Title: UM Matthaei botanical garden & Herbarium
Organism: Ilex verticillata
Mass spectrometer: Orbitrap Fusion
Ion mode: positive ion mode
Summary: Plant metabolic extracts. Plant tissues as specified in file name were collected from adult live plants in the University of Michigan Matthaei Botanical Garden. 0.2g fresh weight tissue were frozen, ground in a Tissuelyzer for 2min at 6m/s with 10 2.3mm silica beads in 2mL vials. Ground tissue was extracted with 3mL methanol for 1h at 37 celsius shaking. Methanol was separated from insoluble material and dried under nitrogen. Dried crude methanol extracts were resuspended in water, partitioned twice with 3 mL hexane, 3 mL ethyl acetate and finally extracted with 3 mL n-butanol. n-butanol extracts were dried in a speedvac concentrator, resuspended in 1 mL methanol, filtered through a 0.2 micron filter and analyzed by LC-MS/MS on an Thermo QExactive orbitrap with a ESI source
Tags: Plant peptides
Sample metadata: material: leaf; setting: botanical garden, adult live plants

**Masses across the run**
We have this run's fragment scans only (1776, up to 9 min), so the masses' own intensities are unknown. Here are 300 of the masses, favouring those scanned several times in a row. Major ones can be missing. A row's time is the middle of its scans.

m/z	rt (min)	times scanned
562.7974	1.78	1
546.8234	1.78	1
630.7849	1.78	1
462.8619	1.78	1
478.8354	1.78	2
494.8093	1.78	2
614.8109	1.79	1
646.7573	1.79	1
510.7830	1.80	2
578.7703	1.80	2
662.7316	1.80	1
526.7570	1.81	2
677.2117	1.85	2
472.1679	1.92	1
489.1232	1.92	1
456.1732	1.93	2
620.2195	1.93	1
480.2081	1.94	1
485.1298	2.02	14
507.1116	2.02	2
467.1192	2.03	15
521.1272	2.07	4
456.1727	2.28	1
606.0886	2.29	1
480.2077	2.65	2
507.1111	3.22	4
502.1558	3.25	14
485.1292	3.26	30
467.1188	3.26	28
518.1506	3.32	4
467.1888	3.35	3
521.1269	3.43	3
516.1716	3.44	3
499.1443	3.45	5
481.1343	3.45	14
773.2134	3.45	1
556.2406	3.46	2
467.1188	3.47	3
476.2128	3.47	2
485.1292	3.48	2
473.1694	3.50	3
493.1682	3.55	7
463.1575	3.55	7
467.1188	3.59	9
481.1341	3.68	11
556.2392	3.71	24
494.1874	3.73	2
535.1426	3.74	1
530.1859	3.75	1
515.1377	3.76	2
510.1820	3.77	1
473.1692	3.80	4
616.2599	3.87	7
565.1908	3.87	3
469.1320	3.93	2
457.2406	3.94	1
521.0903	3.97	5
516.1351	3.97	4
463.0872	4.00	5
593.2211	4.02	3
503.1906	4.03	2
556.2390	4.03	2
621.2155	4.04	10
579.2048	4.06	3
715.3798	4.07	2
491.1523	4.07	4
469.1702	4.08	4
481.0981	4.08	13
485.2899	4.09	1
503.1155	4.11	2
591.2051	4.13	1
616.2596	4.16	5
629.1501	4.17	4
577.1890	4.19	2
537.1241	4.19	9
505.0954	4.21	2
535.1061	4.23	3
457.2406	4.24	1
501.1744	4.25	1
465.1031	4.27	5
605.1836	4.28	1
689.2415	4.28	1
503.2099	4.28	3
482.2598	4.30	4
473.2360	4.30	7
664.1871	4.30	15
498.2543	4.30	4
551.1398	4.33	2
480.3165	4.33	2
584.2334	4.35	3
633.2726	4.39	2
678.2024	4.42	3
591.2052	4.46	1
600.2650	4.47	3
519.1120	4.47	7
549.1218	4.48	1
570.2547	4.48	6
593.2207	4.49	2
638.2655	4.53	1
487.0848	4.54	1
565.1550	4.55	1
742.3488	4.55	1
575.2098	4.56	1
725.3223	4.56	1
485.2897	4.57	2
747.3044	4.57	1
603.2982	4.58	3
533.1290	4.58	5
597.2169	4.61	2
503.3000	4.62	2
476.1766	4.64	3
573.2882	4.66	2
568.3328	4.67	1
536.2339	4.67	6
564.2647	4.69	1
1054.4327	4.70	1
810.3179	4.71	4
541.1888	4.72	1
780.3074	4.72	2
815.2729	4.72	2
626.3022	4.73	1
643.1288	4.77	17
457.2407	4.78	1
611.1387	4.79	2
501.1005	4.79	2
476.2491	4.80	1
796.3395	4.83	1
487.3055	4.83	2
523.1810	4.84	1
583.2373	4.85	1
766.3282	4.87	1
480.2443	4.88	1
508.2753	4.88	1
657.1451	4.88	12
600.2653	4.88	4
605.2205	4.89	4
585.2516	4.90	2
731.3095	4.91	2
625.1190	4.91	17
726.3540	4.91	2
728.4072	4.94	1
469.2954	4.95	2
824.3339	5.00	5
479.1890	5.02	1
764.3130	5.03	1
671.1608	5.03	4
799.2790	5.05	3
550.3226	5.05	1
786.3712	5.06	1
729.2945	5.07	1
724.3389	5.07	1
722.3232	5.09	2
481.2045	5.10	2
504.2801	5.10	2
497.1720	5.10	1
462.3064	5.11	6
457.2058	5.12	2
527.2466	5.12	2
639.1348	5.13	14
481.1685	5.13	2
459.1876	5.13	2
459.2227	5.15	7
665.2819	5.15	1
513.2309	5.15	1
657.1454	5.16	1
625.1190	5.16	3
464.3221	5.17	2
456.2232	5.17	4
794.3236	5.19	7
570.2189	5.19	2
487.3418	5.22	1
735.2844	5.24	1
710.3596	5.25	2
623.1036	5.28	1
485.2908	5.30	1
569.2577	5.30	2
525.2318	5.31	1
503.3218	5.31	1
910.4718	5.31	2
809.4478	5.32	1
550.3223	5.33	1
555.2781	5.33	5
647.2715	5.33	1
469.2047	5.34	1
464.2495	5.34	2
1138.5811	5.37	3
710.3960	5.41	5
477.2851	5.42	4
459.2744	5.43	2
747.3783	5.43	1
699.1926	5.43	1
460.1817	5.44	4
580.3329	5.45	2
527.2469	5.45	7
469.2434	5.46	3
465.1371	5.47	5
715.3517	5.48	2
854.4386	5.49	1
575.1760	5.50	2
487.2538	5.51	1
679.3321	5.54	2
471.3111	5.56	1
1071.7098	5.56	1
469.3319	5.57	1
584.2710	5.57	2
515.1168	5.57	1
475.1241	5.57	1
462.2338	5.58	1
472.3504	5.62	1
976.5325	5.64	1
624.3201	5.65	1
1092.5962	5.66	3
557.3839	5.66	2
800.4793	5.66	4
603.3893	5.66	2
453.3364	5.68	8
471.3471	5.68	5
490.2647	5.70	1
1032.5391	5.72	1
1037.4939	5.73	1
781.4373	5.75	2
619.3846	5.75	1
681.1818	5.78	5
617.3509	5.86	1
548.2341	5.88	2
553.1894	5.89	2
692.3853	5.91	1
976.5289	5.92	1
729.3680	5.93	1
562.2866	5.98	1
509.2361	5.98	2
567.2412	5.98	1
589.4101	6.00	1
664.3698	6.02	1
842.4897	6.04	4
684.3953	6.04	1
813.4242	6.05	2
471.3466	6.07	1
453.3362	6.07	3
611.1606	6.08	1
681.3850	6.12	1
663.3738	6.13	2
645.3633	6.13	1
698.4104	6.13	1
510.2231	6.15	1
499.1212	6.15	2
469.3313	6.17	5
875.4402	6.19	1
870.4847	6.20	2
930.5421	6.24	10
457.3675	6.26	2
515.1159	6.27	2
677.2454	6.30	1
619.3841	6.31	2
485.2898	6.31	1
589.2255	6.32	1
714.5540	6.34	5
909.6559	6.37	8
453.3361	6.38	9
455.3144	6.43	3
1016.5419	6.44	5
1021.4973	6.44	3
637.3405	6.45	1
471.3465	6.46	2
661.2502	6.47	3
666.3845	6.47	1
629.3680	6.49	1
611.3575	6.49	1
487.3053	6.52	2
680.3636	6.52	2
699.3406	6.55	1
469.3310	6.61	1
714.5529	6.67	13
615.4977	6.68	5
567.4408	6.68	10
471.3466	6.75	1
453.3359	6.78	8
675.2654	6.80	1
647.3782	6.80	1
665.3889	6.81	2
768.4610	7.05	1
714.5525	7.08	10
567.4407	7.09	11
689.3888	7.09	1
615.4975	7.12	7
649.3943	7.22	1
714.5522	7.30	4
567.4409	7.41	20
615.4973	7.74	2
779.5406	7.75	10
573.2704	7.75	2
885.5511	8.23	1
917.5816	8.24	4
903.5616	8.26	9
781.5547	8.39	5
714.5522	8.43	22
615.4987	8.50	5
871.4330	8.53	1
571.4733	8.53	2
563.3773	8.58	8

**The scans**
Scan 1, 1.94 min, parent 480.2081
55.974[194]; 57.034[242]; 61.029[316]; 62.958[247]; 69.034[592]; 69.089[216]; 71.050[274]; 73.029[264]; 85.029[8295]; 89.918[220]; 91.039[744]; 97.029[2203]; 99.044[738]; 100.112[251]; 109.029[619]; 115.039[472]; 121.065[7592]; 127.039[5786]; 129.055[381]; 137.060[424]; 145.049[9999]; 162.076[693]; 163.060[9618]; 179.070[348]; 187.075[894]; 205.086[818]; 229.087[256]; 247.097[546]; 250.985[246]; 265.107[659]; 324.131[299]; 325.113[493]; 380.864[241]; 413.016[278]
Tentatively OCC1OC(OCCc2ccc(OC3OC(CO)C(O)C(O)C3O)cc2)C(O)C(O)C1O or a related isomer (C20H30O12, [M+NH4]+). Estimated probability 0.50.
Peak formulas, by exact mass:
- 69.034 C4H5O+
- 85.029 C4H5O2+
- 91.039 C3H7O3+
- 97.029 C5H5O2+
- 99.044 C5H7O2+
- 109.029 C6H5O2+
- 115.039 C5H7O3+
- 121.065 C8H9O+
- 127.039 C6H7O3+
- 137.060 C8H9O2+
- 145.049 C6H9O4+
- 162.076 C6H12NO4+
- 163.060 C6H11O5+
- 187.075 C12H11O2+
- 205.086 C12H13O3+
- 247.097 C14H15O4+
- 325.113 C12H21O10+

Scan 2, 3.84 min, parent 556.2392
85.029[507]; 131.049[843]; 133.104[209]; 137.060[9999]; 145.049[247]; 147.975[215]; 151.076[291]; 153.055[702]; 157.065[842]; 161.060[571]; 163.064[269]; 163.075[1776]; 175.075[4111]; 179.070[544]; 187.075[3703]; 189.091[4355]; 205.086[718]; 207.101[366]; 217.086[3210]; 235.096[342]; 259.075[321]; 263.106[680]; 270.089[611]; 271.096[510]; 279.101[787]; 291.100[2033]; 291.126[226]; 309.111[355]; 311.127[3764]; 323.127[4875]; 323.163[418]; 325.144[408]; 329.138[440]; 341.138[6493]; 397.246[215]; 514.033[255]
Level 2: C26H34O12 | [M+NH4]+ | C1(O)C(O)C(CO)OC(Oc2ccc(C3OCC(C(O)c4ccc(O)c(OC)c4)C3CO)cc2OC)C1O Ambiguous: olivil 4-O-glucopyranoside (COc1cc(CC2(O)COC(c3ccc(OC4OC(CO)C(O)C(O)C4O)c(OC)c3)C2CO)ccc1O) fits too.
Peak formulas, by exact mass:
- 137.060 C8H9O2+
- 153.055 C8H9O3+
- 157.065 C11H9O+
- 163.075 C10H11O2+
- 175.075 C11H11O2+
- 187.075 C12H11O2+
- 189.091 C12H13O2+
- 205.086 C12H13O3+
- 207.101 C12H15O3+
- 217.086 C13H13O3+
- 271.096 C16H15O4+
- 279.101 C18H15O3+

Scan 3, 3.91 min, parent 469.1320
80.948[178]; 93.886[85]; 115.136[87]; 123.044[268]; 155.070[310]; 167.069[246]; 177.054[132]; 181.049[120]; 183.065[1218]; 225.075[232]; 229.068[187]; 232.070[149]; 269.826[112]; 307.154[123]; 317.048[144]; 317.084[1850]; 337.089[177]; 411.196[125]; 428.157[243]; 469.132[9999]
Likely Gaultherin, COC(=O)c1ccccc1OC1OC(COC2OCC(O)C(O)C2O)C(O)C(O)C1O or a close isomer (C19H26O12, [M+Na]+). Estimated probability 0.74.
Peak formulas, by exact mass:
- 123.044 C7H7O2+
- 155.070 C8H11O3+
- 181.049 C9H9O4+
- 183.065 C9H11O4+
- 225.075 C11H13O5+
- 229.068 C8H14NaO6+
- 307.154 C17H23O5+
- 317.048 C10H14NaO10+
- 317.084 C11H18NaO9+
- 337.089 C14H18NaO8+
- 469.132 C19H26NaO12+ (precursor)

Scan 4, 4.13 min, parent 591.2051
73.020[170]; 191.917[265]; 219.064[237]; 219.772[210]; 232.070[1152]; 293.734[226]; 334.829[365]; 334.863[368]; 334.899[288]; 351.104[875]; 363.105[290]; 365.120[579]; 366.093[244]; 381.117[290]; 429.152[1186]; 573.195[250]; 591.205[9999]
Tentatively Citrusin B, COc1cc(C(O)C(CO)Oc2c(OC)cc(C=CCO)cc2OC)ccc1OC1OC(CO)C(O)C(O)C1O or a related isomer (C27H36O13, [M+Na]+). Estimated probability 0.57.
Peak formulas, by exact mass:
- 219.064 C10H12NaO4+
- 232.070 C11H13NaO4+•
- 351.104 C15H20NaO8+
- 363.105 C16H20NaO8+
- 365.120 C16H22NaO8+
- 429.152 C21H26NaO8+
- 573.195 C27H34NaO12+
- 591.205 C27H36NaO13+ (precursor)

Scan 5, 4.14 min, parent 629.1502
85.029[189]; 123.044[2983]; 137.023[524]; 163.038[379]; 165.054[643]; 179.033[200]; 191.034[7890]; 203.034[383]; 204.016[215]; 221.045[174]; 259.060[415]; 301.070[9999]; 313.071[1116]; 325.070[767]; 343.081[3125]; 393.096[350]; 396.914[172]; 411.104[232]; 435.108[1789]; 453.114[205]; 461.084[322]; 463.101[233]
Tentatively O=C1CC(c2ccc(O)c(OC3OC(C(=O)O)C(O)C(O)C3O)c2)c2c(O)cc3c(c2O1)CC(O)C(c1ccc(O)c(O)c1)O3 or a related isomer (C30H28O15, [M+H]+). Estimated probability 0.52.
Candidates for C30H28O15 [M+H]+, with the chance of each:
- O=C1CC(c2ccc(O)c(OC3OC(C(=O)O)C(O)C(O)C3O)c2)c2c(O)cc3c(c2O1)CC(O)C(c1ccc(O)c(O)c1)O3, p=0.21
- none of these, p=0.79
Peak formulas, by exact mass:
- 123.044 C7H7O2+
- 137.023 C7H5O3+
- 165.054 C9H9O3+
- 191.034 C10H7O4+
- 259.060 C14H11O5+
- 301.070 C16H13O6+
- 313.071 C17H13O6+
- 325.070 C18H13O6+
- 343.081 C18H15O7+
- 435.108 C24H19O8+

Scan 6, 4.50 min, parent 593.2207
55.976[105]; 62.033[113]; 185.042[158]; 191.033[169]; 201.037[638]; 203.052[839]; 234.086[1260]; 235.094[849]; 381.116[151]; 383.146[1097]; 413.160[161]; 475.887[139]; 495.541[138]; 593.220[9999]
Tentatively Rourinoside, COc1cc(C(OC2OC(CO)C(O)C(O)C2O)C(CO)Oc2c(OC)cc(CCCO)cc2OC)ccc1O or a related isomer (C27H38O13, [M+Na]+). Estimated probability 0.52.
Candidates for C27H38O13 [M+Na]+, with the chance of each:
- Rourinoside, COc1cc(C(OC2OC(CO)C(O)C(O)C2O)C(CO)Oc2c(OC)cc(CCCO)cc2OC)ccc1O, p=0.42
- none of these, p=0.58
Peak formulas, by exact mass:
- 185.042 C6H10NaO5+
- 191.033 C10H7O4+
- 201.037 C6H10NaO6+
- 203.052 C6H12NaO6+
- 234.086 C11H15NaO4+•
- 235.094 C11H16NaO4+
- 381.116 C16H22NaO9+
- 383.146 C20H24NaO6+
- 593.220 C27H38NaO13+ (precursor)

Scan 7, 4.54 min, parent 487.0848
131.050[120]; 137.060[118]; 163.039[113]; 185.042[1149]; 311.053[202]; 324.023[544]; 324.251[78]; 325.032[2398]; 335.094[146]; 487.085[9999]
Tentatively Hyperoside, O=c1c(OC2OC(CO)C(O)C(O)C2O)c(-c2ccc(O)c(O)c2)oc2cc(O)cc(O)c12 or a related isomer (C21H20O12, [M+Na]+). Estimated probability 0.64.
Peak formulas, by exact mass:
- 131.050 C9H7O+
- 137.060 C8H9O2+
- 163.039 C9H7O3+
- 185.042 C6H10NaO5+
- 311.053 C15H12NaO6+
- 324.023 C15H9NaO7+•
- 325.032 C15H10NaO7+
- 487.085 C21H20NaO12+ (precursor)

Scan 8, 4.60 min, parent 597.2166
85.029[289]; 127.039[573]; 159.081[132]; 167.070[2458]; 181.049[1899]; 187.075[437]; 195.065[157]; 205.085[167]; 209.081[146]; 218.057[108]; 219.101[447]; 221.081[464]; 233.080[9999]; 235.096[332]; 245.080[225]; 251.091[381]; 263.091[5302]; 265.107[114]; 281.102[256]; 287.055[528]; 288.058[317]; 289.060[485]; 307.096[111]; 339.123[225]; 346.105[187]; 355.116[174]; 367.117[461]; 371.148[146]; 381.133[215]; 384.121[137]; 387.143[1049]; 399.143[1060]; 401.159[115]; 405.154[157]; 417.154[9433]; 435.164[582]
Tentatively COc1cc(C(=O)C2COC(c3cc(OC)c(OC4OC(CO)C(O)C(O)C4O)c(OC)c3)C2CO)cc(OC)c1O or a related isomer (C28H36O14, [M+H]+). Estimated probability 0.52.
Peak formulas, by exact mass:
- 127.039 C6H7O3+
- 167.070 C9H11O3+
- 181.049 C9H9O4+
- 187.075 C12H11O2+
- 219.101 C13H15O3+
- 221.081 C12H13O4+
- 233.080 C13H13O4+
- 263.091 C14H15O5+
- 287.055 C15H11O6+
- 387.143 C21H23O7+
- 399.143 C22H23O7+
- 417.154 C22H25O8+
- 435.164 C22H27O9+

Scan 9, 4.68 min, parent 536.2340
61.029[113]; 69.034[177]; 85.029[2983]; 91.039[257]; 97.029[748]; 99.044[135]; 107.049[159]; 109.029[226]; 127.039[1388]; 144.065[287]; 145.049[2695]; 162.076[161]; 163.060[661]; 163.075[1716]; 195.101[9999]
Tentatively C=CCc1cc(OC)c(OC2OC(COC3OC(CO)C(O)C(O)C3O)C(O)C(O)C2O)c(OC)c1 or a related isomer (C23H34O13, [M+NH4]+). Estimated probability 0.52.
Candidates for C23H34O13 [M+NH4]+, with the chance of each:
- C=CCc1cc(OC)c(OC2OC(COC3OC(CO)C(O)C(O)C3O)C(O)C(O)C2O)c(OC)c1, p=0.23
- none of these, p=0.77
Peak formulas, by exact mass:
- 85.029 C4H5O2+
- 97.029 C5H5O2+
- 127.039 C6H7O3+
- 145.049 C6H9O4+
- 163.060 C6H11O5+
- 163.075 C10H11O2+
- 195.101 C11H15O3+

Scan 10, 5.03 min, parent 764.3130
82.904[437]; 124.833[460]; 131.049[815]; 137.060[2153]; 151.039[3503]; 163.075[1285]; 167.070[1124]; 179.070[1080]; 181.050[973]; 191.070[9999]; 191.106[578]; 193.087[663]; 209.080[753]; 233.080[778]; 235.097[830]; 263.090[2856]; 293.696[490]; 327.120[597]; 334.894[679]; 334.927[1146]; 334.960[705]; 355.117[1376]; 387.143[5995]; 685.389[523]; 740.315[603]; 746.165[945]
Tentatively COc1cc(C2OC(c3cc(OC)c(OC(CO)C(O)c4ccc(OC5OC(CO)C(O)C(O)C5O)c(OC)c4)c(OC)c3)C3COCC23)ccc1O or a related isomer (C37H46O16, [M+NH4]+). Estimated probability 0.52.
Peak formulas, by exact mass:
- 131.049 C9H7O+
- 137.060 C8H9O2+
- 151.039 C8H7O3+
- 163.075 C10H11O2+
- 167.070 C9H11O3+
- 179.070 C10H11O3+
- 181.050 C9H9O4+
- 191.070 C11H11O3+
- 191.106 C12H15O2+
- 193.087 C11H13O3+
- 209.080 C11H13O4+
- 233.080 C13H13O4+
- 235.097 C13H15O4+
- 263.090 C14H15O5+
- 355.117 C20H19O6+
- 387.143 C21H23O7+

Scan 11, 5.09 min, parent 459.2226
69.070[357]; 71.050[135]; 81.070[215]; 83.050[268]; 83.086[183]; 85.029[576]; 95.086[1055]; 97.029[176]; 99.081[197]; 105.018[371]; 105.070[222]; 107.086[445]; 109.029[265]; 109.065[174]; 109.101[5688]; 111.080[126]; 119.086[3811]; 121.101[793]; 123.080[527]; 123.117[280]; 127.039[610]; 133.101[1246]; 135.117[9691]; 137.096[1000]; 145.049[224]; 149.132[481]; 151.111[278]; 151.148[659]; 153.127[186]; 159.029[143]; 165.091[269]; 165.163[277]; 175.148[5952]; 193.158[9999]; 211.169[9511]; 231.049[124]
Tentatively CC1=CC(=O)CC(C)(C)C1CCC(C)OC1OC(COC(=O)CC(=O)O)C(O)C(O)C1O or a related isomer (C22H34O10, [M+H]+). Estimated probability 0.70.
Peak formulas, by exact mass:
- 85.029 C4H5O2+
- 95.086 C7H11+
- 107.086 C8H11+
- 109.101 C8H13+
- 119.086 C9H11+
- 121.101 C9H13+
- 123.080 C8H11O+
- 127.039 C6H7O3+
- 133.101 C10H13+
- 135.117 C10H15+
- 137.096 C9H13O+
- 149.132 C11H17+
- 151.148 C11H19+
- 175.148 C13H19+
- 193.158 C13H21O+
- 211.169 C13H23O2+

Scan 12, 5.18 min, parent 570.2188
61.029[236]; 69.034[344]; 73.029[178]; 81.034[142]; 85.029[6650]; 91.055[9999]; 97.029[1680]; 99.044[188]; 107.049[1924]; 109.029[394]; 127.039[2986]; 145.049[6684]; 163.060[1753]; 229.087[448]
Tentatively O=C(OCc1ccccc1)c1ccccc1OC1OC(COC2OC(CO)C(O)C(O)C2O)C(O)C(O)C1O or a related isomer (C26H32O13, [M+NH4]+). Estimated probability 0.52.
Candidates for C26H32O13 [M+NH4]+, with the chance of each:
- O=C(OCc1ccccc1)c1ccccc1OC1OC(COC2OC(CO)C(O)C(O)C2O)C(O)C(O)C1O, p=0.18
- none of these, p=0.82
Peak formulas, by exact mass:
- 85.029 C4H5O2+
- 91.055 C7H7+
- 97.029 C5H5O2+
- 107.049 C7H7O+
- 127.039 C6H7O3+
- 145.049 C6H9O4+
- 163.060 C6H11O5+
- 229.087 C14H13O3+

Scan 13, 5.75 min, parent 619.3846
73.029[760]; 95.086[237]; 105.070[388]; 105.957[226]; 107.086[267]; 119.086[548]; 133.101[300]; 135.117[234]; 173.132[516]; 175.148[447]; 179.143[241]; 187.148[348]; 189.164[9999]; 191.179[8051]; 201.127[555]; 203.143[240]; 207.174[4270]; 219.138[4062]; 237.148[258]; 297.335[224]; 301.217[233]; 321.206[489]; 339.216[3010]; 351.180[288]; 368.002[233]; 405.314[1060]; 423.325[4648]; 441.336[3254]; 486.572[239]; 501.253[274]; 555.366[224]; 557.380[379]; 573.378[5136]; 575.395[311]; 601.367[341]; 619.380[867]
Tentatively CC1(C(=O)O)CCC2(C(=O)O)CCC3(C)C(=CCC4C5(C)CCC(OC6OCC(O)C(O)C6O)C(C)(C)C5CCC43C)C2C1 or a related isomer (C35H54O9, [M+H]+). Estimated probability 0.50.
Peak formulas, by exact mass:
- 73.029 C3H5O2+
- 119.086 C9H11+
- 173.132 C13H17+
- 175.148 C13H19+
- 189.164 C14H21+
- 191.179 C14H23+
- 201.127 C14H17O+
- 207.174 C14H23O+
- 219.138 C14H19O2+
- 321.206 C19H29O4+
- 339.216 C19H31O5+
- 405.314 C29H41O+
- 423.325 C29H43O2+
- 441.336 C29H45O3+
- 573.378 C34H53O7+
- 619.380 C35H55O9+ (precursor)

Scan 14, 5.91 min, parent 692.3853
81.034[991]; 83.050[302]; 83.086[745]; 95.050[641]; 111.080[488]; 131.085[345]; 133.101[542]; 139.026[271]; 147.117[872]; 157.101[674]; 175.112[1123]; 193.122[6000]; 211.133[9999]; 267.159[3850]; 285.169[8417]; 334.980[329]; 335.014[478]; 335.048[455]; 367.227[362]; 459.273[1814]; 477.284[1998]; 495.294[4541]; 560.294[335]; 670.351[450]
Likely the lipid MGDG 24:4;O4 (C33H54O14, [M+NH4]+). Estimated probability 0.80.
Peak formulas, by exact mass:
- 81.034 C5H5O+
- 83.086 C6H11+
- 95.050 C6H7O+
- 111.080 C7H11O+
- 133.101 C10H13+
- 147.117 C11H15+
- 157.101 C12H13+
- 175.112 C12H15O+
- 193.122 C12H17O2+
- 211.133 C12H19O3+
- 267.159 C15H23O4+
- 285.169 C15H25O5+
- 335.048 C8H15O14+
- 495.294 C27H43O8+

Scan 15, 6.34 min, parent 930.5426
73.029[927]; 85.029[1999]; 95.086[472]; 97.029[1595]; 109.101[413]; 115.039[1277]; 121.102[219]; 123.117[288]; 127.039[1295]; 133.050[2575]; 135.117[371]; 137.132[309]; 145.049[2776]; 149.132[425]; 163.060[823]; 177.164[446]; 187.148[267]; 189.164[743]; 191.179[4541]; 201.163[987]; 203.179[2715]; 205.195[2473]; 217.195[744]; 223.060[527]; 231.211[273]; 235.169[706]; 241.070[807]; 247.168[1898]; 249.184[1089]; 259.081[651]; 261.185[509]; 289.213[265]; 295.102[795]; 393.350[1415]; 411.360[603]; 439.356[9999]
Tentatively CC1(C)CCC2(C(=O)O)CCC3(C)C(=CCC4C5(C)CCC(OC6OC(COC7OCC(O)C(O)C7O)C(O)C(O)C6OC6OC(CO)C(O)C(O)C6O)C(C)(C)C5CCC43C)C2C1 or a related isomer (C47H76O17, [M+NH4]+). Estimated probability 0.53.
Peak formulas, by exact mass:
- 73.029 C3H5O2+
- 85.029 C4H5O2+
- 95.086 C7H11+
- 97.029 C5H5O2+
- 109.101 C8H13+
- 115.039 C5H7O3+
- 127.039 C6H7O3+
- 133.050 C5H9O4+
- 145.049 C6H9O4+
- 149.132 C11H17+
- 163.060 C6H11O5+
- 177.164 C13H21+
- 189.164 C14H21+
- 191.179 C14H23+
- 201.163 C15H21+
- 203.179 C15H23+
- 205.195 C15H25+
- 217.195 C16H25+
- 223.060 C11H11O5+
- 235.169 C15H23O2+
- 241.070 C11H13O6+
- 247.168 C16H23O2+
- 249.184 C16H25O2+
- 259.081 C11H15O7+
- 261.185 C17H25O2+
- 295.102 C11H19O9+
- 393.350 C29H45+
- 439.356 C30H47O2+

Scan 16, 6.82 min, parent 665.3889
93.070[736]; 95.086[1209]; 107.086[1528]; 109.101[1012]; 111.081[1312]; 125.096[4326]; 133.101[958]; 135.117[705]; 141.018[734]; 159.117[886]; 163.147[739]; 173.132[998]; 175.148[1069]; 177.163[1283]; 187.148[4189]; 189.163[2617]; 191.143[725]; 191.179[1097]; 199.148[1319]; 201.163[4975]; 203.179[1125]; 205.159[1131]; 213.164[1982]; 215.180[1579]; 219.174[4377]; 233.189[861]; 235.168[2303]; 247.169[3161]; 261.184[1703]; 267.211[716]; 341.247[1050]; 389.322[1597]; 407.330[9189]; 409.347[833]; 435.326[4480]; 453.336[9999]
Tentatively CC1(C)CCC2(C(=O)O)CCC3(C)C(=CCC4C5(C)CC(O)C(OC6OC(C(=O)O)C(O)C(O)C6O)C(C)(CO)C5CCC43C)C2C1 or a related isomer (C36H56O11, [M+H]+). Estimated probability 0.52.
Peak formulas, by exact mass:
- 93.070 C7H9+
- 95.086 C7H11+
- 107.086 C8H11+
- 109.101 C8H13+
- 111.081 C7H11O+
- 125.096 C8H13O+
- 133.101 C10H13+
- 135.117 C10H15+
- 141.018 C6H5O4+
- 159.117 C12H15+
- 173.132 C13H17+
- 175.148 C13H19+
- 177.163 C13H21+
- 187.148 C14H19+
- 189.163 C14H21+
- 191.143 C13H19O+
- 191.179 C14H23+
- 199.148 C15H19+
- 201.163 C15H21+
- 203.179 C15H23+
- 205.159 C14H21O+
- 213.164 C16H21+
- 215.180 C16H23+
- 219.174 C15H23O+
- 233.189 C16H25O+
- 235.168 C15H23O2+
- 247.169 C16H23O2+
- 261.184 C17H25O2+
- 267.211 C20H27+
- 341.247 C23H33O2+
- 389.322 C29H41+
- 407.330 C29H43O+
- 409.347 C29H45O+
- 435.326 C30H43O2+
- 453.336 C30H45O3+

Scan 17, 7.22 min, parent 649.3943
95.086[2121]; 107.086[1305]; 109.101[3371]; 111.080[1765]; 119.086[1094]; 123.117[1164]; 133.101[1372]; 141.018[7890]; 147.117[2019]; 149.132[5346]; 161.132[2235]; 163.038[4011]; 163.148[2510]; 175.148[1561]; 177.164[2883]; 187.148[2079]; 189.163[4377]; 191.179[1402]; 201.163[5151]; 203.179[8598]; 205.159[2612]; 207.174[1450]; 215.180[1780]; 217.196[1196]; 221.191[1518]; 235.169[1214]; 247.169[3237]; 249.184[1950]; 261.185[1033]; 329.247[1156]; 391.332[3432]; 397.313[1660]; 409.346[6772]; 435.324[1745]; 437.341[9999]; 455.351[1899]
CC1(C)CCC2(C(=O)O)CCC3(C)C(=CCC4C5(C)CCC(OC6OC(C(=O)O)C(O)C(O)C6O)C(C)(CO)C5CCC43C)C2C1 or a close isomer (C36H56O10, [M+H]+). Estimated probability 0.91. Class: Prenol lipids.
Candidates for C36H56O10 [M+H]+, with the chance of each:
- CC1(C)CCC2(C(=O)O)CCC3(C)C(=CCC4C5(C)CCC(OC6OC(C(=O)O)C(O)C(O)C6O)C(C)(CO)C5CCC43C)C2C1, p=0.48
- none of these, p=0.52
Peak formulas, by exact mass:
- 95.086 C7H11+
- 107.086 C8H11+
- 109.101 C8H13+
- 111.080 C7H11O+
- 119.086 C9H11+
- 123.117 C9H15+
- 133.101 C10H13+
- 141.018 C6H5O4+
- 147.117 C11H15+
- 149.132 C11H17+
- 161.132 C12H17+
- 163.038 C9H7O3+
- 163.148 C12H19+
- 175.148 C13H19+
- 177.164 C13H21+
- 187.148 C14H19+
- 189.163 C14H21+
- 191.179 C14H23+
- 201.163 C15H21+
- 203.179 C15H23+
- 205.159 C14H21O+
- 207.174 C14H23O+
- 215.180 C16H23+
- 217.196 C16H25+
- 221.191 C15H25O+
- 235.169 C15H23O2+
- 247.169 C16H23O2+
- 249.184 C16H25O2+
- 261.185 C17H25O2+
- 329.247 C22H33O2+
- 409.346 C29H45O+
- 437.341 C30H45O2+
- 455.351 C30H47O3+

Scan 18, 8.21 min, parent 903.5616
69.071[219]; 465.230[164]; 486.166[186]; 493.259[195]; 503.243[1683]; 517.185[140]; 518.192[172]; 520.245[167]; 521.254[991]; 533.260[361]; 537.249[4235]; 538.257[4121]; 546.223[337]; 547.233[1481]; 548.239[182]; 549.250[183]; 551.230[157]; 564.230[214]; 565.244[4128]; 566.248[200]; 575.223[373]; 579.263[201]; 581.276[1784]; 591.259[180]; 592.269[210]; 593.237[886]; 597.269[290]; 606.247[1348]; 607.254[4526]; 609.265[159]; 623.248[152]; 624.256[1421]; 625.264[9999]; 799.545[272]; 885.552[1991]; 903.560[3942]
Tentatively C=Cc1c(C)c2cc3nc(c4c5nc(cc6[nH]c(cc1[nH]2)c(C)c6CC)C(C)=C5C(=O)OC4(O)C(=O)OC)C(CCC(=O)OCC=C(C)CCCC(C)CCCC(C)CCCC(C)C)C3C or a related isomer (C55H74N4O7, [M+H]+). Estimated probability 0.63.
Peak formulas, by exact mass:
- 537.249 C32H33N4O4+
- 547.233 C33H31N4O4+
- 565.244 C33H33N4O5+
- 581.276 C34H37N4O5+
- 593.237 C34H33N4O6+
- 606.247 C37H36NO7+
- 607.254 C35H35N4O6+
- 624.256 C35H36N4O7+•
- 625.264 C35H37N4O7+
- 885.552 C55H73N4O6+
- 903.560 C55H75N4O7+ (precursor)

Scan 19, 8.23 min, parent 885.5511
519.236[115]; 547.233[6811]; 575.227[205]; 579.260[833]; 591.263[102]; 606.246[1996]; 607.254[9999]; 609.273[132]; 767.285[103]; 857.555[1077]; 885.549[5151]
Comes out with scan 18, and together they fit one molecule, C55H74N4O7, as [M+H]+ there and [M+H-H2O]+ here. Going by this scan only: Tentatively Pheophytin-b, C=Cc1c(C)c2cc3nc(c4c5[nH]c(cc6nc(cc1[nH]2)C(C=O)=C6CC)c(C)c5C(=O)C4C(=O)OC)C(CCC(=O)OCC=C(C)CCCC(C)CCCC(C)CCCC(C)C)C3C or a related isomer (C55H72N4O6, [M+H]+). Estimated probability 0.67.
Peak formulas, by exact mass:
- 547.233 C33H31N4O4+
- 579.260 C34H35N4O5+
- 606.246 C35H34N4O6+•
- 607.254 C35H35N4O6+
- 857.555 C54H73N4O5+
- 885.549 C55H73N4O6+ (precursor)

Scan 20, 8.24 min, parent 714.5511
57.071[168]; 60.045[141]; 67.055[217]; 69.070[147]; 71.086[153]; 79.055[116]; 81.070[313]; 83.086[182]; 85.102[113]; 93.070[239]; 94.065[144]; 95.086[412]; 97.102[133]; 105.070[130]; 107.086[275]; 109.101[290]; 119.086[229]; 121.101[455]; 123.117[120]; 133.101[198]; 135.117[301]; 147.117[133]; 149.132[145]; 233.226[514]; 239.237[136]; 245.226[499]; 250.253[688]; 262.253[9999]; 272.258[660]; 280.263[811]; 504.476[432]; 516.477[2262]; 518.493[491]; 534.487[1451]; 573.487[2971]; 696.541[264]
Tentatively the lipid HexCer 34:2;O3 (C40H75NO9, [M+H]+). Estimated probability 0.63.
Peak formulas, by exact mass:
- 95.086 C7H11+
- 121.101 C9H13+
- 233.226 C17H29+
- 245.226 C18H29+
- 250.253 C17H32N+
- 262.253 C18H32N+
- 272.258 C16H34NO2+
- 280.263 C18H34NO+
- 504.476 C33H62NO2+
- 516.477 C34H62NO2+
- 518.493 C34H64NO2+
- 534.487 C34H64NO3+
- 573.487 C37H65O4+

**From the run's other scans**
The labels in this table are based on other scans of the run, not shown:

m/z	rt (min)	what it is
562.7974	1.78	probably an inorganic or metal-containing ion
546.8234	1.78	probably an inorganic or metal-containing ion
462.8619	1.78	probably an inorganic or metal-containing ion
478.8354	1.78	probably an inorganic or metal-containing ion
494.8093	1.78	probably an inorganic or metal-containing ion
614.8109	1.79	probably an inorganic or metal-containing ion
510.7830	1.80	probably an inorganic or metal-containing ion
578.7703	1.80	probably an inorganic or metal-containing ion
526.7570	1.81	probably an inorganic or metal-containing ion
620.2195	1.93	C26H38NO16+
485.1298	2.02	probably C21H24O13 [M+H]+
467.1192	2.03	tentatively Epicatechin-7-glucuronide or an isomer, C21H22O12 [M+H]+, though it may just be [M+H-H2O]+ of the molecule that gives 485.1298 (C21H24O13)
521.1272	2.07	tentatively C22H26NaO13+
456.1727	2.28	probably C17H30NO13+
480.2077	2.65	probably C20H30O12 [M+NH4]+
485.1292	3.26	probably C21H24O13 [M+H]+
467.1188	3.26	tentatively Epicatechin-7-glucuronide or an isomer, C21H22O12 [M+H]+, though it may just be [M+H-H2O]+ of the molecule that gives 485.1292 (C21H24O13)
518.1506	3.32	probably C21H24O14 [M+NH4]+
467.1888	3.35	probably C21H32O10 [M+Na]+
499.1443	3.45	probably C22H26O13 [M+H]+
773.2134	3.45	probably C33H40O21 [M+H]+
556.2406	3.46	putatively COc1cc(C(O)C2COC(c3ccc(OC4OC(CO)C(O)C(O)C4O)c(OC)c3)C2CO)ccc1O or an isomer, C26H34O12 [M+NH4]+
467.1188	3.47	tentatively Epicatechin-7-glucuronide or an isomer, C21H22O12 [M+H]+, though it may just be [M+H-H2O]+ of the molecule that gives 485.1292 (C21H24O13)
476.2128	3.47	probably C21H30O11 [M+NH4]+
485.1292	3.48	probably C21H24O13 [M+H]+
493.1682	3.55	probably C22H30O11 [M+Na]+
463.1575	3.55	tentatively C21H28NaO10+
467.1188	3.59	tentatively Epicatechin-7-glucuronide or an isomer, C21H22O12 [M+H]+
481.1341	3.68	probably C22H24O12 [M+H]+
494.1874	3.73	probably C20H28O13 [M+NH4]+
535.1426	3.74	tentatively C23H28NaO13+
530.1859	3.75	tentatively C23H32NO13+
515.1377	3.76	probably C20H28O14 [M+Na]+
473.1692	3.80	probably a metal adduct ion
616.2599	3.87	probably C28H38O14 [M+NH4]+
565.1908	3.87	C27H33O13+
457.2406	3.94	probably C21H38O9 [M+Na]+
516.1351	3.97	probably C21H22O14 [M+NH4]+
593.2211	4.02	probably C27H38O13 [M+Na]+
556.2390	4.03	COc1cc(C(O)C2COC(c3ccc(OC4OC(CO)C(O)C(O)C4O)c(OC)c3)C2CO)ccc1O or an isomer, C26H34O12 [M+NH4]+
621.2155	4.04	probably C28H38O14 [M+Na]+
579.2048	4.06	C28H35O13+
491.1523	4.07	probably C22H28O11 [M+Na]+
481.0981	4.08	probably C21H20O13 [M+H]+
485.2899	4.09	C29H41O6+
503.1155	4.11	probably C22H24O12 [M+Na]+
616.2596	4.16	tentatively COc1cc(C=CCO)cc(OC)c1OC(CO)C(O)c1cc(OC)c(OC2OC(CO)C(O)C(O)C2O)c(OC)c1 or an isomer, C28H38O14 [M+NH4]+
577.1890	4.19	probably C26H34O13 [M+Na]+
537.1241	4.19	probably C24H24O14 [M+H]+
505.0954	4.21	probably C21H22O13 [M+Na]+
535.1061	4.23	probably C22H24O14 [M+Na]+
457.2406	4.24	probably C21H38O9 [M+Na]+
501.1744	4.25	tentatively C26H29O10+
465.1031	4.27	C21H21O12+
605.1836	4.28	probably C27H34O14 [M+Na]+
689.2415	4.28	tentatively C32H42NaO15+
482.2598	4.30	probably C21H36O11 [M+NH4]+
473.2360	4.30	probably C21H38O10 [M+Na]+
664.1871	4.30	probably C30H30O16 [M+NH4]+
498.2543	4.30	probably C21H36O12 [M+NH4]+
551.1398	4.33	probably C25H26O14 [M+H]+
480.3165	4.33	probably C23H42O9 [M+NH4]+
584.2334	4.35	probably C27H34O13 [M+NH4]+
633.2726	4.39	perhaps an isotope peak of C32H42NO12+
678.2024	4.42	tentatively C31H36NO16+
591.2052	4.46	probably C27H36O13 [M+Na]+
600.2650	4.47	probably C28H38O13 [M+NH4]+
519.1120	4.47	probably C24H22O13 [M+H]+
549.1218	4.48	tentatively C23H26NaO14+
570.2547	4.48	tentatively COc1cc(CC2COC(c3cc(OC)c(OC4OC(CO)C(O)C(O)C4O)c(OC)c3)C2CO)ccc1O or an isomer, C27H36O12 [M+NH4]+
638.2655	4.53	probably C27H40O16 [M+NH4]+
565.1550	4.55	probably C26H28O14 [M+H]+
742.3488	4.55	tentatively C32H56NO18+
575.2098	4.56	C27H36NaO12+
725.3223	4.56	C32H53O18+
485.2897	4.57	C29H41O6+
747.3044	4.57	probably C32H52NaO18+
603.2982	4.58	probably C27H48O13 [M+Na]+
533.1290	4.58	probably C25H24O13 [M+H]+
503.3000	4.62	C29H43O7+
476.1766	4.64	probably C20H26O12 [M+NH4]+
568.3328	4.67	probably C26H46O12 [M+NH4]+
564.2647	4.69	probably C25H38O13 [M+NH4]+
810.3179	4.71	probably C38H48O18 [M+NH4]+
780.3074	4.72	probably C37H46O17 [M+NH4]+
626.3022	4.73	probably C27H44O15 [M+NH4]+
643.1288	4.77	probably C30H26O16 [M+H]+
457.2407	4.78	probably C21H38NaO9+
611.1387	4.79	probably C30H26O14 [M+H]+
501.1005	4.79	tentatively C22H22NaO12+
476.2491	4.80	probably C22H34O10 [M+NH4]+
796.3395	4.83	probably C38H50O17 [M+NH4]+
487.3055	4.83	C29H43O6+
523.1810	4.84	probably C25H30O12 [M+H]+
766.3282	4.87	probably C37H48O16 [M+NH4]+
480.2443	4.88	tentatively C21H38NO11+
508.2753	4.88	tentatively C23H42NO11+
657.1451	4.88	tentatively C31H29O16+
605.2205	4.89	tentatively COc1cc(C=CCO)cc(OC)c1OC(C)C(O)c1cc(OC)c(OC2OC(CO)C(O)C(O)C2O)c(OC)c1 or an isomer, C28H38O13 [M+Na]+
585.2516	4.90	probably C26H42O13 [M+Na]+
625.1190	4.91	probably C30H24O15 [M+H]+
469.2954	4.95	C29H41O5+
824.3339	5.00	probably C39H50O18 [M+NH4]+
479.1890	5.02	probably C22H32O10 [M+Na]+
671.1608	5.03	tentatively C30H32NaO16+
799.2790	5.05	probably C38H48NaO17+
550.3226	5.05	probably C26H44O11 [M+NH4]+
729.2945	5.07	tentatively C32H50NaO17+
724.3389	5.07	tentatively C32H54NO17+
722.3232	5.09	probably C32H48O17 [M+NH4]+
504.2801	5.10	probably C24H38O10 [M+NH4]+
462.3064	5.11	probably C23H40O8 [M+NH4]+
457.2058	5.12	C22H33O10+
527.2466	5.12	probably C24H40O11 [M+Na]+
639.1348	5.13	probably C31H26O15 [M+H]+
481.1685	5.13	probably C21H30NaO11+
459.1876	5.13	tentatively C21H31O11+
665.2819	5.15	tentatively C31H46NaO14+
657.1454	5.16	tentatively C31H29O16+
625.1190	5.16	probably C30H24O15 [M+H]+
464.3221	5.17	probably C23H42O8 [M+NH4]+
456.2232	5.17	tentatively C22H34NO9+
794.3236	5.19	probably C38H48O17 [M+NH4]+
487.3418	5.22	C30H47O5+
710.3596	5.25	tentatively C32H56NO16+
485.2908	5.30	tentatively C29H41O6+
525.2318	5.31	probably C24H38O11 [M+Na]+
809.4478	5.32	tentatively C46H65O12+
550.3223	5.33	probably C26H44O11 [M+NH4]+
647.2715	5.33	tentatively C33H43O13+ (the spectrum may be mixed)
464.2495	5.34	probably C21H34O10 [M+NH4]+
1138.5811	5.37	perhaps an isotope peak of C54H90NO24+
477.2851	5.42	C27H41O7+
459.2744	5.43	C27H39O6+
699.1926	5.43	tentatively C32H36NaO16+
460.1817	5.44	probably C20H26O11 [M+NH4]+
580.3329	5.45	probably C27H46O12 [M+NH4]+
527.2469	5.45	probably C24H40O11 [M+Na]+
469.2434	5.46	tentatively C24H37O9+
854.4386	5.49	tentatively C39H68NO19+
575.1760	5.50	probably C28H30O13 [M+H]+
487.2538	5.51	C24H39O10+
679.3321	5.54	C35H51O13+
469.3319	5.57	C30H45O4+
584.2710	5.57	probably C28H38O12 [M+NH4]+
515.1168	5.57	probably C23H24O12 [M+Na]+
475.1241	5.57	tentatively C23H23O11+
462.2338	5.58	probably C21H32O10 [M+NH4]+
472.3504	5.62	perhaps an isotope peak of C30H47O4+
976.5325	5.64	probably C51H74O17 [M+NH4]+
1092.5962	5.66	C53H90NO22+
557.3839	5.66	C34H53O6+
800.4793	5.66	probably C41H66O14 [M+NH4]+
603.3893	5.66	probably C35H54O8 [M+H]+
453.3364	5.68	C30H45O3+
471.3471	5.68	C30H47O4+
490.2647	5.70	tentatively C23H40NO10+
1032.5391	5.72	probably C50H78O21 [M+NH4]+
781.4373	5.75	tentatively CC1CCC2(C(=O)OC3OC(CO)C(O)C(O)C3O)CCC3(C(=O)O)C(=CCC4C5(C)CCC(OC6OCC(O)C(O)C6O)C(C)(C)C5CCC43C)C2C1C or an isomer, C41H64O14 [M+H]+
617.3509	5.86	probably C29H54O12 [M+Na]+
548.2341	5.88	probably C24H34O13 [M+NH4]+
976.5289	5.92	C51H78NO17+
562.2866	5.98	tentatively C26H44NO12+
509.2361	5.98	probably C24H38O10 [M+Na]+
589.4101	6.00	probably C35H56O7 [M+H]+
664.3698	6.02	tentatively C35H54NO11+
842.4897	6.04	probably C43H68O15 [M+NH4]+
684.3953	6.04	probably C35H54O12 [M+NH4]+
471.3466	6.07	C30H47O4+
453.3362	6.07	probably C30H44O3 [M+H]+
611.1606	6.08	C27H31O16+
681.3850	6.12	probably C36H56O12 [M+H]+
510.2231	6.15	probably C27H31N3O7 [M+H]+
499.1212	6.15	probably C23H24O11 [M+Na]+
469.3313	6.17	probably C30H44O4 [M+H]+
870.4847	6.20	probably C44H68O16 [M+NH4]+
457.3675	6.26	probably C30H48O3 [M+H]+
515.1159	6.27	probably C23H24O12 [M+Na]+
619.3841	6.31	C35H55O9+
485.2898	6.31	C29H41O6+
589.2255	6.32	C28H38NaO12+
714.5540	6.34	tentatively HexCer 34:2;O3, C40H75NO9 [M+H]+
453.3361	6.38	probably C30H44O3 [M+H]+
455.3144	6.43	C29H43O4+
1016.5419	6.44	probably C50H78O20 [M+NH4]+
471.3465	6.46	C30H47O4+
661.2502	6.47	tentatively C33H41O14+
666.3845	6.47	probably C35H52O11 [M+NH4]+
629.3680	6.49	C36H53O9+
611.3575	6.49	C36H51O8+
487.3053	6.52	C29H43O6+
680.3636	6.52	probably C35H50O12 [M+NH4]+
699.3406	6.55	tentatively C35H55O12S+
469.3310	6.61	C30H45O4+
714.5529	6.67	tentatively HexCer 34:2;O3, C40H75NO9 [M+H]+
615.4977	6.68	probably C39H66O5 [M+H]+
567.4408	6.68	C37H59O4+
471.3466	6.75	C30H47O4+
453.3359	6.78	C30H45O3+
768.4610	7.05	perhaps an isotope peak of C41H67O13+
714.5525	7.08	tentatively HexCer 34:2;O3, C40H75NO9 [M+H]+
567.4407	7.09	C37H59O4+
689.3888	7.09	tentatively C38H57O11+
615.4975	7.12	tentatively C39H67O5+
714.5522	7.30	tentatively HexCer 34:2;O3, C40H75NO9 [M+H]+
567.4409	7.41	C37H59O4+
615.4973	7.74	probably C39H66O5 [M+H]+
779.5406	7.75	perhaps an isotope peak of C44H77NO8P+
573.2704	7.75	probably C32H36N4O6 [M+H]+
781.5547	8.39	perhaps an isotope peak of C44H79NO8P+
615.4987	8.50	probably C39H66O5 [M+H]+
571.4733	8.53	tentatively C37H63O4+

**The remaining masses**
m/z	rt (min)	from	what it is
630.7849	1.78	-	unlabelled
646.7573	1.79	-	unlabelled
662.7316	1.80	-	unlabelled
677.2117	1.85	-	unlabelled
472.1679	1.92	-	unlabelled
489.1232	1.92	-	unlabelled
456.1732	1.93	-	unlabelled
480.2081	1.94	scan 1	tentatively OCC1OC(OCCc2ccc(OC3OC(CO)C(O)C(O)C3O)cc2)C(O)C(O)C1O or an isomer, C20H30O12 [M+NH4]+
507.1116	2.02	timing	probably [M+Na]+ of the molecule that gives 485.1298 (C21H24O13)
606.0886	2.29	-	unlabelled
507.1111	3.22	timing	probably [M+Na]+ of the molecule that gives 485.1292 (C21H24O13)
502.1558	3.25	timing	probably [M+NH4]+ of the molecule that gives 485.1292 (C21H24O13)
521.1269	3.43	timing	probably [M+Na]+ of the molecule that gives 499.1443 (C22H26O13)
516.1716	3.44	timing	probably [M+NH4]+ of the molecule that gives 499.1443 (C22H26O13)
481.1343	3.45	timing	probably [M+H-H2O]+ of the molecule that gives 499.1443 (C22H26O13)
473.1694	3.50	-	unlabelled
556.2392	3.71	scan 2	putatively COc1cc(C(O)C2COC(c3ccc(OC4OC(CO)C(O)C(O)C4O)c(OC)c3)C2CO)ccc1O or an isomer, C26H34O12 [M+NH4]+
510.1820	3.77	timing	probably [M+NH4]+ of the molecule that gives 515.1377 (C20H28O14)
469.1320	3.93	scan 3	likely Gaultherin or an isomer, C19H26O12 [M+Na]+
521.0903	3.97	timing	probably [M+Na]+ of the molecule that gives 516.1351 (C21H22O14)
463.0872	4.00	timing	probably [M+H-H2O]+ of the molecule that gives 481.0981 (C21H20O13)
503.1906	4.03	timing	probably [M+H-2H2O]+ of the molecule that gives 556.2390 (C26H34O12)
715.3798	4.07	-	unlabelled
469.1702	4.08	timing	probably [M+H]+ of the molecule that gives 491.1523 (C22H28O11)
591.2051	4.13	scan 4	tentatively Citrusin B or an isomer, C27H36O13 [M+Na]+
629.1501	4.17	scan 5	tentatively O=C1CC(c2ccc(O)c(OC3OC(C(=O)O)C(O)C(O)C3O)c2)c2c(O)cc3c(c2O1)CC(O)C(c1ccc(O)c(O)c1)O3 or an isomer, C30H28O15 [M+H]+
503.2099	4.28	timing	probably [M+Na]+ of the molecule that gives 498.2543 (C21H36O12)
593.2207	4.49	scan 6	tentatively Rourinoside or an isomer, C27H38O13 [M+Na]+
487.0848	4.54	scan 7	tentatively Hyperoside or an isomer, C21H20O12 [M+Na]+
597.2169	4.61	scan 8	tentatively COc1cc(C(=O)C2COC(c3cc(OC)c(OC4OC(CO)C(O)C(O)C4O)c(OC)c3)C2CO)cc(OC)c1O or an isomer, C28H36O14 [M+H]+
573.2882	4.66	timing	probably [M+Na]+ of the molecule that gives 568.3328 (C26H46O12)
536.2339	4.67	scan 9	tentatively C=CCc1cc(OC)c(OC2OC(COC3OC(CO)C(O)C(O)C3O)C(O)C(O)C2O)c(OC)c1 or an isomer, C23H34O13 [M+NH4]+
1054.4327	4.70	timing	probably [2M+NH4]+ of the molecule that gives 536.2339 (C23H34O13)
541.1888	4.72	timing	probably [M+Na]+ of the molecule that gives 536.2339 (C23H34O13)
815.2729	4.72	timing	probably [M+Na]+ of the molecule that gives 810.3179 (C38H48O18)
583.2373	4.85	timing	probably [M+H]+ of the molecule that gives 605.2205 (C28H38O13)
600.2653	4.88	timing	probably [M+NH4]+ of the molecule that gives 605.2205 (C28H38O13)
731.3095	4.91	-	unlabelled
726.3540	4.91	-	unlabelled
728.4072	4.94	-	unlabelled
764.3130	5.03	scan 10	tentatively COc1cc(C2OC(c3cc(OC)c(OC(CO)C(O)c4ccc(OC5OC(CO)C(O)C(O)C5O)c(OC)c4)c(OC)c3)C3COCC23)ccc1O or an isomer, C37H46O16 [M+NH4]+
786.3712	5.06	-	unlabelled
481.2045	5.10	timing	probably [M+Na]+ of the molecule that gives 459.2227 (C22H34O10)
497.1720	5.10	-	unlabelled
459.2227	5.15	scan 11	tentatively CC1=CC(=O)CC(C)(C)C1CCC(C)OC1OC(COC(=O)CC(=O)O)C(O)C(O)C1O or an isomer, C22H34O10 [M+H]+
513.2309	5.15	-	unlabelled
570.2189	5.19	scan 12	tentatively O=C(OCc1ccccc1)c1ccccc1OC1OC(COC2OC(CO)C(O)C(O)C2O)C(O)C(O)C1O or an isomer, C26H32O13 [M+NH4]+
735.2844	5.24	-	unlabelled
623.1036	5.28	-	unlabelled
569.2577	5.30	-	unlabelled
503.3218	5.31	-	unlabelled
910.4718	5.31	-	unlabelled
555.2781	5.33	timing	probably [M+Na]+ of the molecule that gives 550.3223 (C26H44O11)
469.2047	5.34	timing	probably [M+Na]+ of the molecule that gives 464.2495 (C21H34O10)
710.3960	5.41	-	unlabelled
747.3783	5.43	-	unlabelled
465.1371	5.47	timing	probably [M+Na]+ of the molecule that gives 460.1817 (C20H26O11)
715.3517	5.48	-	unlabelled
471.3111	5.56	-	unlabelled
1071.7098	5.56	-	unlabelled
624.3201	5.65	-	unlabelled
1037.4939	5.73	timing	probably [M+Na]+ of the molecule that gives 1032.5391 (C50H78O21)
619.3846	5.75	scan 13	tentatively CC1(C(=O)O)CCC2(C(=O)O)CCC3(C)C(=CCC4C5(C)CCC(OC6OCC(O)C(O)C6O)C(C)(C)C5CCC43C)C2C1 or an isomer, C35H54O9 [M+H]+
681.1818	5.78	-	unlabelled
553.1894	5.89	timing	probably [M+Na]+ of the molecule that gives 548.2341 (C24H34O13)
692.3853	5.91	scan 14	likely MGDG 24:4;O4, C33H54O14 [M+NH4]+
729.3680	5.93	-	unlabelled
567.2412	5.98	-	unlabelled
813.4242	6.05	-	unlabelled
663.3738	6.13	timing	probably [M+H-H2O]+ of the molecule that gives 681.3850 (C36H56O12)
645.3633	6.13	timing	probably [M+H-2H2O]+ of the molecule that gives 681.3850 (C36H56O12)
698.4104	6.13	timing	probably [M+NH4]+ of the molecule that gives 681.3850 (C36H56O12)
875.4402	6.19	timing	probably [M+Na]+ of the molecule that gives 870.4847 (C44H68O16)
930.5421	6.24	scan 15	tentatively CC1(C)CCC2(C(=O)O)CCC3(C)C(=CCC4C5(C)CCC(OC6OC(COC7OCC(O)C(O)C7O)C(O)C(O)C6OC6OC(CO)C(O)C(O)C6O)C(C)(C)C5CCC43C)C2C1 or an isomer, C47H76O17 [M+NH4]+
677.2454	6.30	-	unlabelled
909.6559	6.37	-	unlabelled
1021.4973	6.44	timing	probably [M+Na]+ of the molecule that gives 1016.5419 (C50H78O20)
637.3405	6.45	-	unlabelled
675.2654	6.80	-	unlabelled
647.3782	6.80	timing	probably [M+H-H2O]+ of the molecule that gives 665.3889 (C36H56O11)
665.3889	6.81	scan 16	tentatively CC1(C)CCC2(C(=O)O)CCC3(C)C(=CCC4C5(C)CC(O)C(OC6OC(C(=O)O)C(O)C(O)C6O)C(C)(CO)C5CCC43C)C2C1 or an isomer, C36H56O11 [M+H]+
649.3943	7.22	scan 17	CC1(C)CCC2(C(=O)O)CCC3(C)C(=CCC4C5(C)CCC(OC6OC(C(=O)O)C(O)C(O)C6O)C(C)(CO)C5CCC43C)C2C1 or an isomer, C36H56O10 [M+H]+
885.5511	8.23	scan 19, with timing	tentatively Pheophytin-b or an isomer, C55H72N4O6 [M+H]+, though it may just be [M+H-H2O]+ of the molecule that gives 903.5616 (C55H74N4O7)
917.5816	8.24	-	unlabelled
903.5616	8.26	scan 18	tentatively C=Cc1c(C)c2cc3nc(c4c5nc(cc6[nH]c(cc1[nH]2)c(C)c6CC)C(C)=C5C(=O)OC4(O)C(=O)OC)C(CCC(=O)OCC=C(C)CCCC(C)CCCC(C)CCCC(C)C)C3C or an isomer, C55H74N4O7 [M+H]+
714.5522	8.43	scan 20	tentatively HexCer 34:2;O3, C40H75NO9 [M+H]+
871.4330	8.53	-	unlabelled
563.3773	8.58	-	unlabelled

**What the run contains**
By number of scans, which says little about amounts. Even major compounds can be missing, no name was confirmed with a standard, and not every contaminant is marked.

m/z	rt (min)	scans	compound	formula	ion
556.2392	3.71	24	putatively COc1cc(C(O)C2COC(c3ccc(OC4OC(CO)C(O)C(O)C4O)c(OC)c3)C2CO)ccc1O or an isomer	C26H34O12	[M+NH4]+
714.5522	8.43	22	tentatively HexCer 34:2;O3	C40H75NO9	[M+H]+
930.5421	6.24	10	tentatively CC1(C)CCC2(C(=O)O)CCC3(C)C(=CCC4C5(C)CCC(OC6OC(COC7OCC(O)C(O)C7O)C(O)C(O)C6OC6OC(CO)C(O)C(O)C6O)C(C)(C)C5CCC43C)C2C1 or an isomer	C47H76O17	[M+NH4]+
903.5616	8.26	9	tentatively C=Cc1c(C)c2cc3nc(c4c5nc(cc6[nH]c(cc1[nH]2)c(C)c6CC)C(C)=C5C(=O)OC4(O)C(=O)OC)C(CCC(=O)OCC=C(C)CCCC(C)CCCC(C)CCCC(C)C)C3C or an isomer	C55H74N4O7	[M+H]+
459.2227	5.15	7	tentatively CC1=CC(=O)CC(C)(C)C1CCC(C)OC1OC(COC(=O)CC(=O)O)C(O)C(O)C1O or an isomer	C22H34O10	[M+H]+
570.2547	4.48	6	tentatively COc1cc(CC2COC(c3cc(OC)c(OC4OC(CO)C(O)C(O)C4O)c(OC)c3)C2CO)ccc1O or an isomer	C27H36O12	[M+NH4]+
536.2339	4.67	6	tentatively C=CCc1cc(OC)c(OC2OC(COC3OC(CO)C(O)C(O)C3O)C(O)C(O)C2O)c(OC)c1 or an isomer	C23H34O13	[M+NH4]+
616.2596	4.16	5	tentatively COc1cc(C=CCO)cc(OC)c1OC(CO)C(O)c1cc(OC)c(OC2OC(CO)C(O)C(O)C2O)c(OC)c1 or an isomer	C28H38O14	[M+NH4]+
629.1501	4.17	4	tentatively O=C1CC(c2ccc(O)c(OC3OC(C(=O)O)C(O)C(O)C3O)c2)c2c(O)cc3c(c2O1)CC(O)C(c1ccc(O)c(O)c1)O3 or an isomer	C30H28O15	[M+H]+
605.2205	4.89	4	tentatively COc1cc(C=CCO)cc(OC)c1OC(C)C(O)c1cc(OC)c(OC2OC(CO)C(O)C(O)C2O)c(OC)c1 or an isomer	C28H38O13	[M+Na]+
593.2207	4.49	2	tentatively Rourinoside or an isomer	C27H38O13	[M+Na]+
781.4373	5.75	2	tentatively CC1CCC2(C(=O)OC3OC(CO)C(O)C(O)C3O)CCC3(C(=O)O)C(=CCC4C5(C)CCC(OC6OCC(O)C(O)C6O)C(C)(C)C5CCC43C)C2C1C or an isomer	C41H64O14	[M+H]+
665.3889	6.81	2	tentatively CC1(C)CCC2(C(=O)O)CCC3(C)C(=CCC4C5(C)CC(O)C(OC6OC(C(=O)O)C(O)C(O)C6O)C(C)(CO)C5CCC43C)C2C1 or an isomer	C36H56O11	[M+H]+
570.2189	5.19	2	tentatively O=C(OCc1ccccc1)c1ccccc1OC1OC(COC2OC(CO)C(O)C(O)C2O)C(O)C(O)C1O or an isomer	C26H32O13	[M+NH4]+
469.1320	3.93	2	likely Gaultherin or an isomer	C19H26O12	[M+Na]+
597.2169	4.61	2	tentatively COc1cc(C(=O)C2COC(c3cc(OC)c(OC4OC(CO)C(O)C(O)C4O)c(OC)c3)C2CO)cc(OC)c1O or an isomer	C28H36O14	[M+H]+
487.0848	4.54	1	tentatively Hyperoside or an isomer	C21H20O12	[M+Na]+
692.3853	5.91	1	likely MGDG 24:4;O4	C33H54O14	[M+NH4]+
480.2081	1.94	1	tentatively OCC1OC(OCCc2ccc(OC3OC(CO)C(O)C(O)C3O)cc2)C(O)C(O)C1O or an isomer	C20H30O12	[M+NH4]+
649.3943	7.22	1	CC1(C)CCC2(C(=O)O)CCC3(C)C(=CCC4C5(C)CCC(OC6OC(C(=O)O)C(O)C(O)C6O)C(C)(CO)C5CCC43C)C2C1 or an isomer	C36H56O10	[M+H]+
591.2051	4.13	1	tentatively Citrusin B or an isomer	C27H36O13	[M+Na]+
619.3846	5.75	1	tentatively CC1(C(=O)O)CCC2(C(=O)O)CCC3(C)C(=CCC4C5(C)CCC(OC6OCC(O)C(O)C6O)C(C)(C)C5CCC43C)C2C1 or an isomer	C35H54O9	[M+H]+
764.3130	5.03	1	tentatively COc1cc(C2OC(c3cc(OC)c(OC(CO)C(O)c4ccc(OC5OC(CO)C(O)C(O)C5O)c(OC)c4)c(OC)c3)C3COCC23)ccc1O or an isomer	C37H46O16	[M+NH4]+